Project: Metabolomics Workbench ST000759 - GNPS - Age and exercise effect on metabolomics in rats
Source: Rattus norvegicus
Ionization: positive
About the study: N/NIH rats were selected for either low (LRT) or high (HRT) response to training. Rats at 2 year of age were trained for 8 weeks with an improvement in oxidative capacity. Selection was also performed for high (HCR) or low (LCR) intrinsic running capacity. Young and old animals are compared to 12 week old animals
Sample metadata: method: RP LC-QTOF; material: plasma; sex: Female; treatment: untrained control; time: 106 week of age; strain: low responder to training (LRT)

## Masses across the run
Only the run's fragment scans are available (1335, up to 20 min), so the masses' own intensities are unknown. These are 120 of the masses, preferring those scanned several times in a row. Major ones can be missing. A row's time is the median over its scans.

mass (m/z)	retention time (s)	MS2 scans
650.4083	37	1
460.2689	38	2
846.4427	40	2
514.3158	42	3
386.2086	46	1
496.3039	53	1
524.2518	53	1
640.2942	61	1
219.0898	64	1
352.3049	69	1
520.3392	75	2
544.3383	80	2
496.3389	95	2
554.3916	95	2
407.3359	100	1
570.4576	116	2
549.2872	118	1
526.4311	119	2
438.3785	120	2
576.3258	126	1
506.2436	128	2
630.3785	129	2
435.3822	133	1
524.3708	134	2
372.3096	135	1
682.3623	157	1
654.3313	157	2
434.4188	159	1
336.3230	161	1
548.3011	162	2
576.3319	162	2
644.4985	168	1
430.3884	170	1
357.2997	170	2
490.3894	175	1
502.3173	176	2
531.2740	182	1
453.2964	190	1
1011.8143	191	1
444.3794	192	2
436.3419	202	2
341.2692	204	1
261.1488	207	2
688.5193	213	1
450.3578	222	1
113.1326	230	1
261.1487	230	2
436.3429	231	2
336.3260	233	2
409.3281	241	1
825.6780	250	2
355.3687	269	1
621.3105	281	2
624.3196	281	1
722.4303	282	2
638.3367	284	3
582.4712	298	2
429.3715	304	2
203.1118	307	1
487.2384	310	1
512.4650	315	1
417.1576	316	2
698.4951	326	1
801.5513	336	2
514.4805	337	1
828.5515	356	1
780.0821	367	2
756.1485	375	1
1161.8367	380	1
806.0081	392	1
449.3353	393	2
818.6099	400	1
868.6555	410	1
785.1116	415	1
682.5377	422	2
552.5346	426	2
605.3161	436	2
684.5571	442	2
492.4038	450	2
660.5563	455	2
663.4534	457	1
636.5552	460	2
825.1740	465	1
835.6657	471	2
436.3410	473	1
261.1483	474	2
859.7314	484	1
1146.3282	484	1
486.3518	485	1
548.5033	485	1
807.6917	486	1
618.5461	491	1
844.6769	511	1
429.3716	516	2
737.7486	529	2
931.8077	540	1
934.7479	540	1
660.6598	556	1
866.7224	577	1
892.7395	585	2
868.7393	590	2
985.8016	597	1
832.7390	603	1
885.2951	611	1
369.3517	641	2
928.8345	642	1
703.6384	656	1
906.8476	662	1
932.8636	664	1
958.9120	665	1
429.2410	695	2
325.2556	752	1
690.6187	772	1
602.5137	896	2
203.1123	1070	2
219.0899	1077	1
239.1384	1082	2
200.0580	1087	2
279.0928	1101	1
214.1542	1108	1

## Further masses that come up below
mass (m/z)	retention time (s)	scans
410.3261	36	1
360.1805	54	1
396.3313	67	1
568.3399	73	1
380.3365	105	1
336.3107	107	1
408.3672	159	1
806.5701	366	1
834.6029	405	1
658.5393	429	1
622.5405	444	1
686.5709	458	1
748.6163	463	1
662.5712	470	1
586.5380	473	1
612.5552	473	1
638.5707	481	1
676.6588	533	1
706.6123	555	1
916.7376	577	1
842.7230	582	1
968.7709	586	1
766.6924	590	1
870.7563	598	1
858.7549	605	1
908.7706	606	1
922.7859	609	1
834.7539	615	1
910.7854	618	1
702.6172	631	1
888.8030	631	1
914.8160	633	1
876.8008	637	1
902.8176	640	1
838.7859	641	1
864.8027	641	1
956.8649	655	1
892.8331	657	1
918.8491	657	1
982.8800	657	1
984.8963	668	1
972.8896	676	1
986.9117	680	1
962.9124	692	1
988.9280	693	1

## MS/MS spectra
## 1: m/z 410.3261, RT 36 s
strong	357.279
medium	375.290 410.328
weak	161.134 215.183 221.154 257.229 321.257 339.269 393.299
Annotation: [M+NH4]+ of C24H40O4: ChenoDeoxyCholic acid, CC(CCC(=O)O)C1CCC2C3C(O)CC4CC(O)CCC4(C)C3CCC12C, or an isomer much like it. (p = 0.95). Class: Steroids and steroid derivatives.
Peak assignments:
  339.269 = C24H35O+
  357.279 = C24H37O2+
  375.290 = C24H39O3+
  410.328 = C24H44NO4+ (precursor)

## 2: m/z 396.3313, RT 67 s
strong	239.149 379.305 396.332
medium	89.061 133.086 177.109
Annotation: Tentatively 2-[2-[2-[2-(2-decoxyethoxy)ethoxy]ethoxy]ethoxy]ethanol, CCCCCCCCCCOCCOCCOCCOCCOCCO or a related isomer (C20H42O6, [M+NH4]+). (p = 0.51).
Peak assignments:
  89.061 = C4H9O2+
  133.086 = C6H13O3+
  239.149 = C10H23O6+
  379.305 = C20H43O6+
  396.332 = C20H46NO6+ (precursor)
Candidates for C20H42O6 [M+NH4]+, with the chance of each:
  2-[2-[2-[2-(2-decoxyethoxy)ethoxy]ethoxy]ethoxy]ethanol, CCCCCCCCCCOCCOCCOCCOCCOCCO, p=35%
  CC(C)CCCCCCCOCCOCCOCCOCCOCCO, p=11%
  CCCCCCC(C)CCOCCOCCOCCOCCOCCO, p=5%
  CCCCC(C)CCCCOCCOCCOCCOCCOCCO, p=5%
  CCCCCCCC(C)COCCOCCOCCOCCOCCO, p=5%
  none of these, p=39%

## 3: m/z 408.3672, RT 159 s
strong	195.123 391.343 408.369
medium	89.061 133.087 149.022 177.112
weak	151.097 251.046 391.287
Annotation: Tentatively 2-[2-[2-(2-tetradecoxyethoxy)ethoxy]ethoxy]ethanol, CCCCCCCCCCCCCCOCCOCCOCCOCCO or a related isomer (C22H46O5, [M+NH4]+). (p = 0.51). Class: Organooxygen compounds.
Peak assignments:
  151.097 = C6H15O4+
  195.123 = C8H19O5+
  391.343 = C22H47O5+
  408.369 = C22H50NO5+ (precursor)

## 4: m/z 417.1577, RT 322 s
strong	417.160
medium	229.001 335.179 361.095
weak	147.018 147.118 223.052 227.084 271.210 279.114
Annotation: [M+H]+ of C19H30O6P2, probably CC(C)(C)c1ccc(OP2OCC3(COP(O)OC3)CO2)c(C(C)(C)C)c1. (p = 0.77).
Peak assignments:
  147.118 = C11H15+
  223.052 = C11H12O3P+
  227.084 = C11H16O3P+
  279.114 = C15H20O3P+
  335.179 = C19H28O3P+
  361.095 = C15H23O6P2+
  417.160 = C19H31O6P2+ (precursor)
Candidates for C19H30O6P2 [M+H]+, with the chance of each:
  CC(C)(C)c1ccc(OP2OCC3(COP(O)OC3)CO2)c(C(C)(C)C)c1, p=77%
  none of these, p=23%

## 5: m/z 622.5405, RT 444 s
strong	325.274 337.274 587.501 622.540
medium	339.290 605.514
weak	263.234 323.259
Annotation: Fragments are those of a diacylglycerol. Mass fits DG 17:1_18:2, C38H68O5, as [M+NH4]+.
Peak assignments:
  323.259 = C20H35O3+
  325.274 = C20H37O3+
  337.274 = C21H37O3+
  339.290 = C21H39O3+
  605.514 = C38H69O5+
  622.540 = C38H72NO5+ (precursor)

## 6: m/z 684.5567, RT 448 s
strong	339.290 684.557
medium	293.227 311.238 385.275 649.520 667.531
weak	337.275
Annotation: Level 3: DG 18:1_22:6 | C43H70O5 | [M+NH4]+.
Peak assignments:
  293.227 = C22H29+
  311.238 = C22H31O+
  339.290 = C21H39O3+
  385.275 = C25H37O3+
  649.520 = C43H69O4+
  667.531 = C43H71O5+
  684.557 = C43H74NO5+ (precursor)

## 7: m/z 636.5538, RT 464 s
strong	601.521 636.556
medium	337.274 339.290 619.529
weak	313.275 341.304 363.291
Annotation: The fragments point to diacylglycerol: DG 18:1_18:2, C39H70O5, [M+NH4]+.
Peak assignments:
  337.274 = C21H37O3+
  339.290 = C21H39O3+
  601.521 = C39H69O4+
  619.529 = C39H71O5+
  636.556 = C39H74NO5+ (precursor)

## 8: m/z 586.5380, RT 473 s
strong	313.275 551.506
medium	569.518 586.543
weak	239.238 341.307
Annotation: Level 3: DG 16:0_16:0 | C35H68O5 | [M+NH4]+.
Peak assignments:
  313.275 = C19H37O3+
  551.506 = C35H67O4+
  569.518 = C35H69O5+
  586.543 = C35H72NO5+ (precursor)

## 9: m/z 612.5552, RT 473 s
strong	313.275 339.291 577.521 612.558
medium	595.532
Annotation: Lipid: DG 16:0_18:1 (C37H70O5, [M+NH4]+). Chain lengths come from the fragments; sn-positions and double-bond positions are open.
Peak assignments:
  313.275 = C19H37O3+
  339.291 = C21H39O3+
  577.521 = C37H69O4+
  595.532 = C37H71O5+
  612.558 = C37H74NO5+ (precursor)

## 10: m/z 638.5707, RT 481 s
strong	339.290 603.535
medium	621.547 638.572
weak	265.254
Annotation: Fragments are those of a diacylglycerol. Mass fits DG 18:1_18:1, C39H72O5, as [M+NH4]+.
Peak assignments:
  339.290 = C21H39O3+
  603.535 = C39H71O4+
  621.547 = C39H73O5+
  638.572 = C39H76NO5+ (precursor)

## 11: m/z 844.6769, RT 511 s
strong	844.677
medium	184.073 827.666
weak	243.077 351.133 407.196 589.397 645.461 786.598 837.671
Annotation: Lipid: PC 40:1 (C48H94NO8P, [M+H]+).

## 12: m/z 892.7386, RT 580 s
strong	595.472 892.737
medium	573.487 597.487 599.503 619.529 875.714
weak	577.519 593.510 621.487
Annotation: triacylglycerol; TG 54:8; C57H94O6; [M+NH4]+.
Peak assignments:
  573.487 = C37H65O4+
  577.519 = C37H69O4+
  595.472 = C39H63O4+
  597.487 = C39H65O4+
  599.503 = C39H67O4+
  619.529 = C39H71O5+
  621.487 = C41H65O4+
  875.714 = C57H95O6+
  892.737 = C57H98NO6+ (precursor)

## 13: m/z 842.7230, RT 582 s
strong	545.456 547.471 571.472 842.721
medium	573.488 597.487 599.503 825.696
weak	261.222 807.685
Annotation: Level 3: TG 50:5 | C53H92O6 | [M+NH4]+. Only the total of carbons and double bonds is known.
Peak assignments:
  261.222 = C18H29O+
  545.456 = C35H61O4+
  547.471 = C35H63O4+
  571.472 = C37H63O4+
  573.488 = C37H65O4+
  597.487 = C39H65O4+
  599.503 = C39H67O4+
  807.685 = C53H91O5+
  825.696 = C53H93O6+
  842.721 = C53H96NO6+ (precursor)

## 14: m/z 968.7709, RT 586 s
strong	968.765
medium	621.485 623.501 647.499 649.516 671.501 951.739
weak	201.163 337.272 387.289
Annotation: [M+NH4]+ of TG 60:12, C63H98O6 (rule-based lipid annotation).
Peak assignments:
  201.163 = C15H21+
  387.289 = C25H39O3+
  968.765 = C63H102NO6+ (precursor)

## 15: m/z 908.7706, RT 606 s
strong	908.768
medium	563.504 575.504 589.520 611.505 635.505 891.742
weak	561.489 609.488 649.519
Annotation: [M+NH4]+ of TG 55:7, C58H98O6 (rule-based lipid annotation).
Peak assignments:
  561.489 = C36H65O4+
  563.504 = C36H67O4+
  575.504 = C37H67O4+
  589.520 = C38H69O4+
  609.488 = C40H65O4+
  611.505 = C40H67O4+
  635.505 = C42H67O4+
  649.519 = C43H69O4+
  891.742 = C58H99O6+
  908.768 = C58H102NO6+ (precursor)

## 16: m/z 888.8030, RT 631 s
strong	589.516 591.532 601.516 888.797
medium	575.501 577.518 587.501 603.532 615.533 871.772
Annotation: triacylglycerol; TG 53:3; C56H102O6; [M+NH4]+. Sum composition; the individual chains are not resolved.
Peak assignments:
  577.518 = C37H69O4+
  615.533 = C40H71O4+
  871.772 = C56H103O6+
  888.797 = C56H106NO6+ (precursor)

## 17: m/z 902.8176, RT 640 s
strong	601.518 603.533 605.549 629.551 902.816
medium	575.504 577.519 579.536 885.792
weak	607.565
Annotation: triacylglycerol; TG 54:3; C57H104O6; [M+NH4]+.
Peak assignments:
  575.504 = C37H67O4+
  577.519 = C37H69O4+
  579.536 = C37H71O4+
  601.518 = C39H69O4+
  603.533 = C39H71O4+
  605.549 = C39H73O4+
  607.565 = C39H75O4+
  629.551 = C41H73O4+
  885.792 = C57H105O6+
  902.816 = C57H108NO6+ (precursor)

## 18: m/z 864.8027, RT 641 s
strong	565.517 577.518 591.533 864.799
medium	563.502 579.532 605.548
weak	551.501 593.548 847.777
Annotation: [M+NH4]+ of TG 51:1, C54H102O6 (rule-based lipid annotation).
Peak assignments:
  563.502 = C36H67O4+
  565.517 = C36H69O4+
  577.518 = C37H69O4+
  591.533 = C38H71O4+
  864.799 = C54H106NO6+ (precursor)

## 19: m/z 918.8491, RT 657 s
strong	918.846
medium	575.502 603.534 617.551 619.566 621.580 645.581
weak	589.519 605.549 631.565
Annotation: triacylglycerol; TG 55:2; C58H108O6; [M+NH4]+.
Peak assignments:
  575.502 = C37H67O4+
  589.519 = C38H69O4+
  603.534 = C39H71O4+
  605.549 = C39H73O4+
  617.551 = C40H73O4+
  619.566 = C40H75O4+
  621.580 = C40H77O4+
  631.565 = C41H75O4+
  645.581 = C42H77O4+
  918.846 = C58H112NO6+ (precursor)

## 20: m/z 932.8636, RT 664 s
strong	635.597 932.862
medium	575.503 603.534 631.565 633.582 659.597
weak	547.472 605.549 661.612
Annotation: Lipid: TG 56:2 (C59H110O6, [M+NH4]+). Only the total of carbons and double bonds is known.
Peak assignments:
  547.472 = C35H63O4+
  575.503 = C37H67O4+
  603.534 = C39H71O4+
  605.549 = C39H73O4+
  631.565 = C41H75O4+
  633.582 = C41H77O4+
  635.597 = C41H79O4+
  659.597 = C43H79O4+
  661.612 = C43H81O4+
  932.862 = C59H114NO6+ (precursor)

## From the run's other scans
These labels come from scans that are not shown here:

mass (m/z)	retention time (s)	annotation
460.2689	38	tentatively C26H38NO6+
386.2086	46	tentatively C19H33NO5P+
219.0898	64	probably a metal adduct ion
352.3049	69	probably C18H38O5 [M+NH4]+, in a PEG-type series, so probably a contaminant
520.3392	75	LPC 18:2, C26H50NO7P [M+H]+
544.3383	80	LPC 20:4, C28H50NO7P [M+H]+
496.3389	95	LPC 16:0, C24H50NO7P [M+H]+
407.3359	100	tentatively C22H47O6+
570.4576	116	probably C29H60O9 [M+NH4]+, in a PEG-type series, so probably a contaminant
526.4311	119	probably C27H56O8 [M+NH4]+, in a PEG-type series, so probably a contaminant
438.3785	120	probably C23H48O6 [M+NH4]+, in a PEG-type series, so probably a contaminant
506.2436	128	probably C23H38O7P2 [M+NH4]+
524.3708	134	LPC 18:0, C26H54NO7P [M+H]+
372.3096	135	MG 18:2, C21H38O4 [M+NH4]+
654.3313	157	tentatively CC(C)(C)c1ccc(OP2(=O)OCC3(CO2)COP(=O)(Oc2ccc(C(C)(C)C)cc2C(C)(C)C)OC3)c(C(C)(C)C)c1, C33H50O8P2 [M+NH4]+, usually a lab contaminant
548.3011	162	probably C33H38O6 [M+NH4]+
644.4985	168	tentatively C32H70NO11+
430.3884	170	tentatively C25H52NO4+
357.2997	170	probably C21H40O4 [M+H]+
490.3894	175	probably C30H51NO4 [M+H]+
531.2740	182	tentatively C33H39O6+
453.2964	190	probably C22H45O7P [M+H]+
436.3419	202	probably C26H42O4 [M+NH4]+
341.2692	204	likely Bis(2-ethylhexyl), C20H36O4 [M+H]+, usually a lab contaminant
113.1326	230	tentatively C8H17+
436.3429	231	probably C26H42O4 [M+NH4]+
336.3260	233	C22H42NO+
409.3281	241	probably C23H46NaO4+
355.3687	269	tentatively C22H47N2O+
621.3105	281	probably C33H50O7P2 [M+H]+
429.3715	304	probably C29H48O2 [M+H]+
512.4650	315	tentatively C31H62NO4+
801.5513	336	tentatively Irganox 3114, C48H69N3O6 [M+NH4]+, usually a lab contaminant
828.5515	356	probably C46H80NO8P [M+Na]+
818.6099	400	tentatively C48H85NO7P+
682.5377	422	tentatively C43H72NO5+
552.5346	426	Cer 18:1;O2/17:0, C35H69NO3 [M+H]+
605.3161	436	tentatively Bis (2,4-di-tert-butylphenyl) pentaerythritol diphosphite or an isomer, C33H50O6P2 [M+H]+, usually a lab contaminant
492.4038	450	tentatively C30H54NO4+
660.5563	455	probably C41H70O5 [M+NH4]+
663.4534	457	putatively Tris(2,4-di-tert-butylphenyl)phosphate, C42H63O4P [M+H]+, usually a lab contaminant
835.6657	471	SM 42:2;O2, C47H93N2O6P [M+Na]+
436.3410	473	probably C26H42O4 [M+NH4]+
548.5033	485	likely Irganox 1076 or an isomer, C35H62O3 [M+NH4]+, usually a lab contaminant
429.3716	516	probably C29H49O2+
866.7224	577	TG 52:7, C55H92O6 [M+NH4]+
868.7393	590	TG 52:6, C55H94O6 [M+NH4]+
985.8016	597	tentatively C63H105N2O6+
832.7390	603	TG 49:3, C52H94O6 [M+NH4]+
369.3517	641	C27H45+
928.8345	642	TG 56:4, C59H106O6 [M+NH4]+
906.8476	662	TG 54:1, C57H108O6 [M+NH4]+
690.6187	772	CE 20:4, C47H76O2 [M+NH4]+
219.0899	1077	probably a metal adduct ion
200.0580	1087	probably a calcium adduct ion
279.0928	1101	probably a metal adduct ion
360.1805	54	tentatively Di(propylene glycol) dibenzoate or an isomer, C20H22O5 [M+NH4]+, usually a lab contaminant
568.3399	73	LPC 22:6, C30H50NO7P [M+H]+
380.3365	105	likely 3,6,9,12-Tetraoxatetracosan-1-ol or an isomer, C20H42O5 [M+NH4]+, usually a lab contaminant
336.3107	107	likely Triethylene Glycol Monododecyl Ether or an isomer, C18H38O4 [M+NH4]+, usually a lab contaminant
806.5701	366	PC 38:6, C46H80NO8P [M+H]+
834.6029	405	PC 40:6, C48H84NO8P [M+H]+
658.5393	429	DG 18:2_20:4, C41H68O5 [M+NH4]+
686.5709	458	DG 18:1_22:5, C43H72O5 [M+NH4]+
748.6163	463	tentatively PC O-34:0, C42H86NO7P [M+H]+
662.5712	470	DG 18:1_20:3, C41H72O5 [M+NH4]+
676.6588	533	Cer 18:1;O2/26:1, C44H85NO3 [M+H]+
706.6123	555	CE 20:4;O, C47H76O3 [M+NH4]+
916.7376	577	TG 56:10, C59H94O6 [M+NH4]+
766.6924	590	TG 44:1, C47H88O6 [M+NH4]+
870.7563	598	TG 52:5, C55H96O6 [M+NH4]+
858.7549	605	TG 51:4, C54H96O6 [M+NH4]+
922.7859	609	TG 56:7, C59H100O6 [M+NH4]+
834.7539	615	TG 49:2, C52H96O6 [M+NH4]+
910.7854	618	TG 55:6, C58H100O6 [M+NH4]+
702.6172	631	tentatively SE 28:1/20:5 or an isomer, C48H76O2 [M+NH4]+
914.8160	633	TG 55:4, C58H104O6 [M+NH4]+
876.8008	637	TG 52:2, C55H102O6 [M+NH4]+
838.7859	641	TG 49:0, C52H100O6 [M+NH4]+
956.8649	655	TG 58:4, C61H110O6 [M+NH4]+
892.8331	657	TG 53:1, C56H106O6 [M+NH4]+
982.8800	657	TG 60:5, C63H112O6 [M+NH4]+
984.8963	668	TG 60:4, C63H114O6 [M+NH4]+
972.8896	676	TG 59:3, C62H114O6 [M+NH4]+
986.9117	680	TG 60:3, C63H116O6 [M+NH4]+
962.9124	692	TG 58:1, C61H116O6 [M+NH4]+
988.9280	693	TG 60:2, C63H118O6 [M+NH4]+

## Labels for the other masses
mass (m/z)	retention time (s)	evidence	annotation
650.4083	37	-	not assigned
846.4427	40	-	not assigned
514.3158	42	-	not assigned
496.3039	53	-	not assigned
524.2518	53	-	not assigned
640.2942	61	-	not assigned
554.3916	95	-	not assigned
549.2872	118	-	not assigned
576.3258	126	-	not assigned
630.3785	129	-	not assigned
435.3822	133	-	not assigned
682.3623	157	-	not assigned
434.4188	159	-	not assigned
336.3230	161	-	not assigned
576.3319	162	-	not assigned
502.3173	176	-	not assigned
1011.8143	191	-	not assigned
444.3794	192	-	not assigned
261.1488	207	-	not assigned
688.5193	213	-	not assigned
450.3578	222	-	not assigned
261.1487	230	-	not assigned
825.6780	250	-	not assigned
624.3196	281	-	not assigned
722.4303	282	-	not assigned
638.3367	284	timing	probably [M+NH4]+ of the molecule that gives 621.3105 (C33H50O7P2)
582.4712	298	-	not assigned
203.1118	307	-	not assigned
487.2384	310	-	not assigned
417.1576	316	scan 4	likely CC(C)(C)c1ccc(OP2OCC3(COP(O)OC3)CO2)c(C(C)(C)C)c1, C19H30O6P2 [M+H]+, usually a lab contaminant
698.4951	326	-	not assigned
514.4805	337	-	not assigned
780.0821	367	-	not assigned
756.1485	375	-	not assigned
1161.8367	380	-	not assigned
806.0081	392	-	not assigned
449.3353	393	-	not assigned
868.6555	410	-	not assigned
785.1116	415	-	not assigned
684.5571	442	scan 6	DG 18:1_22:6, C43H70O5 [M+NH4]+
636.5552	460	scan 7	DG 18:1_18:2, C39H70O5 [M+NH4]+
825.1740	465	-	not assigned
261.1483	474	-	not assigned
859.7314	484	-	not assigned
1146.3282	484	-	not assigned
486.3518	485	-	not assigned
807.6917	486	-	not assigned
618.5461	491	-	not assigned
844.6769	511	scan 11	PC 40:1, C48H94NO8P [M+H]+
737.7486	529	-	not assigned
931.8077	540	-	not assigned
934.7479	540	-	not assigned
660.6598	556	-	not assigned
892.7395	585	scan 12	TG 54:8, C57H94O6 [M+NH4]+
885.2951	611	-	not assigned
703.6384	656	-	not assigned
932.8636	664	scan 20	TG 56:2, C59H110O6 [M+NH4]+
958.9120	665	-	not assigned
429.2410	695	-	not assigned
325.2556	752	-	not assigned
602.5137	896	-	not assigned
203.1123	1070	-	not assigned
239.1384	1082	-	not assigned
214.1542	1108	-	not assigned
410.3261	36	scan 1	ChenoDeoxyCholic acid or an isomer, C24H40O4 [M+NH4]+
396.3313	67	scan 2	tentatively 2-[2-[2-[2-(2-decoxyethoxy)ethoxy]ethoxy]ethoxy]ethanol or an isomer, C20H42O6 [M+NH4]+, usually a lab contaminant
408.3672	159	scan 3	tentatively 2-[2-[2-(2-tetradecoxyethoxy)ethoxy]ethoxy]ethanol or an isomer, C22H46O5 [M+NH4]+, usually a lab contaminant
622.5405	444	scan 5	DG 17:1_18:2, C38H68O5 [M+NH4]+
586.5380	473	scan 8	DG 16:0_16:0, C35H68O5 [M+NH4]+
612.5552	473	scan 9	DG 16:0_18:1, C37H70O5 [M+NH4]+
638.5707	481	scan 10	DG 18:1_18:1, C39H72O5 [M+NH4]+
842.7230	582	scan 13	TG 50:5, C53H92O6 [M+NH4]+
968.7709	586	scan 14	TG 60:12, C63H98O6 [M+NH4]+
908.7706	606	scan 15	TG 55:7, C58H98O6 [M+NH4]+
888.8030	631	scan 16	TG 53:3, C56H102O6 [M+NH4]+
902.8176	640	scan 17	TG 54:3, C57H104O6 [M+NH4]+
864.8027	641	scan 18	TG 51:1, C54H102O6 [M+NH4]+
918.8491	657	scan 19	TG 55:2, C58H108O6 [M+NH4]+

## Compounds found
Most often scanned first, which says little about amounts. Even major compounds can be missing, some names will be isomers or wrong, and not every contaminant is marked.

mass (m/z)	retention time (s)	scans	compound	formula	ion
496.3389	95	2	LPC 16:0	C24H50NO7P	[M+H]+
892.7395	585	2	TG 54:8	C57H94O6	[M+NH4]+
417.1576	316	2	likely CC(C)(C)c1ccc(OP2OCC3(COP(O)OC3)CO2)c(C(C)(C)C)c1, usually a lab contaminant	C19H30O6P2	[M+H]+
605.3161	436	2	tentatively Bis (2,4-di-tert-butylphenyl) pentaerythritol diphosphite or an isomer, usually a lab contaminant	C33H50O6P2	[M+H]+
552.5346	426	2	Cer 18:1;O2/17:0	C35H69NO3	[M+H]+
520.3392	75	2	LPC 18:2	C26H50NO7P	[M+H]+
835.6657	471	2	SM 42:2;O2	C47H93N2O6P	[M+Na]+
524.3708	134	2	LPC 18:0	C26H54NO7P	[M+H]+
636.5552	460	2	DG 18:1_18:2	C39H70O5	[M+NH4]+
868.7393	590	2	TG 52:6	C55H94O6	[M+NH4]+
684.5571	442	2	DG 18:1_22:6	C43H70O5	[M+NH4]+
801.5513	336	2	tentatively Irganox 3114, usually a lab contaminant	C48H69N3O6	[M+NH4]+
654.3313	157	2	tentatively CC(C)(C)c1ccc(OP2(=O)OCC3(CO2)COP(=O)(Oc2ccc(C(C)(C)C)cc2C(C)(C)C)OC3)c(C(C)(C)C)c1, usually a lab contaminant	C33H50O8P2	[M+NH4]+
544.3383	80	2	LPC 20:4	C28H50NO7P	[M+H]+
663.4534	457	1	putatively Tris(2,4-di-tert-butylphenyl)phosphate, usually a lab contaminant	C42H63O4P	[M+H]+
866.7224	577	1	TG 52:7	C55H92O6	[M+NH4]+
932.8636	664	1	TG 56:2	C59H110O6	[M+NH4]+
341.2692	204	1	likely Bis(2-ethylhexyl), usually a lab contaminant	C20H36O4	[M+H]+
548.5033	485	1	likely Irganox 1076 or an isomer, usually a lab contaminant	C35H62O3	[M+NH4]+
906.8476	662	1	TG 54:1	C57H108O6	[M+NH4]+
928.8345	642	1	TG 56:4	C59H106O6	[M+NH4]+
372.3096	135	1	MG 18:2	C21H38O4	[M+NH4]+
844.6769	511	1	PC 40:1	C48H94NO8P	[M+H]+
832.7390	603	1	TG 49:3	C52H94O6	[M+NH4]+
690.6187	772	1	CE 20:4	C47H76O2	[M+NH4]+
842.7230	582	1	TG 50:5	C53H92O6	[M+NH4]+
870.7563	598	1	TG 52:5	C55H96O6	[M+NH4]+
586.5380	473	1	DG 16:0_16:0	C35H68O5	[M+NH4]+
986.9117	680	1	TG 60:3	C63H116O6	[M+NH4]+
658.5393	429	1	DG 18:2_20:4	C41H68O5	[M+NH4]+
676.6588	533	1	Cer 18:1;O2/26:1	C44H85NO3	[M+H]+
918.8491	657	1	TG 55:2	C58H108O6	[M+NH4]+
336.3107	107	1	likely Triethylene Glycol Monododecyl Ether or an isomer, usually a lab contaminant	C18H38O4	[M+NH4]+
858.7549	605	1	TG 51:4	C54H96O6	[M+NH4]+
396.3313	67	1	tentatively 2-[2-[2-[2-(2-decoxyethoxy)ethoxy]ethoxy]ethoxy]ethanol or an isomer, usually a lab contaminant	C20H42O6	[M+NH4]+
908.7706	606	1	TG 55:7	C58H98O6	[M+NH4]+
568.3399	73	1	LPC 22:6	C30H50NO7P	[M+H]+
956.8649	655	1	TG 58:4	C61H110O6	[M+NH4]+
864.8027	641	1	TG 51:1	C54H102O6	[M+NH4]+
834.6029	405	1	PC 40:6	C48H84NO8P	[M+H]+
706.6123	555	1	CE 20:4;O	C47H76O3	[M+NH4]+
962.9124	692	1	TG 58:1	C61H116O6	[M+NH4]+
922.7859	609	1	TG 56:7	C59H100O6	[M+NH4]+
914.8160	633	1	TG 55:4	C58H104O6	[M+NH4]+
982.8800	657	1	TG 60:5	C63H112O6	[M+NH4]+
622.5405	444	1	DG 17:1_18:2	C38H68O5	[M+NH4]+
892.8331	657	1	TG 53:1	C56H106O6	[M+NH4]+
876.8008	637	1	TG 52:2	C55H102O6	[M+NH4]+
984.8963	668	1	TG 60:4	C63H114O6	[M+NH4]+
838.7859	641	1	TG 49:0	C52H100O6	[M+NH4]+
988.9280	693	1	TG 60:2	C63H118O6	[M+NH4]+
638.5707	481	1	DG 18:1_18:1	C39H72O5	[M+NH4]+
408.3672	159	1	tentatively 2-[2-[2-(2-tetradecoxyethoxy)ethoxy]ethoxy]ethanol or an isomer, usually a lab contaminant	C22H46O5	[M+NH4]+
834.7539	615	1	TG 49:2	C52H96O6	[M+NH4]+
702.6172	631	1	tentatively SE 28:1/20:5 or an isomer	C48H76O2	[M+NH4]+
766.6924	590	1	TG 44:1	C47H88O6	[M+NH4]+
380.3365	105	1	likely 3,6,9,12-Tetraoxatetracosan-1-ol or an isomer, usually a lab contaminant	C20H42O5	[M+NH4]+
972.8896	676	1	TG 59:3	C62H114O6	[M+NH4]+
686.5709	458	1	DG 18:1_22:5	C43H72O5	[M+NH4]+
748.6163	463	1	tentatively PC O-34:0	C42H86NO7P	[M+H]+
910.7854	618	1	TG 55:6	C58H100O6	[M+NH4]+
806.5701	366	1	PC 38:6	C46H80NO8P	[M+H]+
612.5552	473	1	DG 16:0_18:1	C37H70O5	[M+NH4]+
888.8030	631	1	TG 53:3	C56H102O6	[M+NH4]+
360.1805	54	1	tentatively Di(propylene glycol) dibenzoate or an isomer, usually a lab contaminant	C20H22O5	[M+NH4]+
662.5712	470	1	DG 18:1_20:3	C41H72O5	[M+NH4]+
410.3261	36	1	ChenoDeoxyCholic acid or an isomer	C24H40O4	[M+NH4]+
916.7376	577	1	TG 56:10	C59H94O6	[M+NH4]+
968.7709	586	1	TG 60:12	C63H98O6	[M+NH4]+
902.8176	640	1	TG 54:3	C57H104O6	[M+NH4]+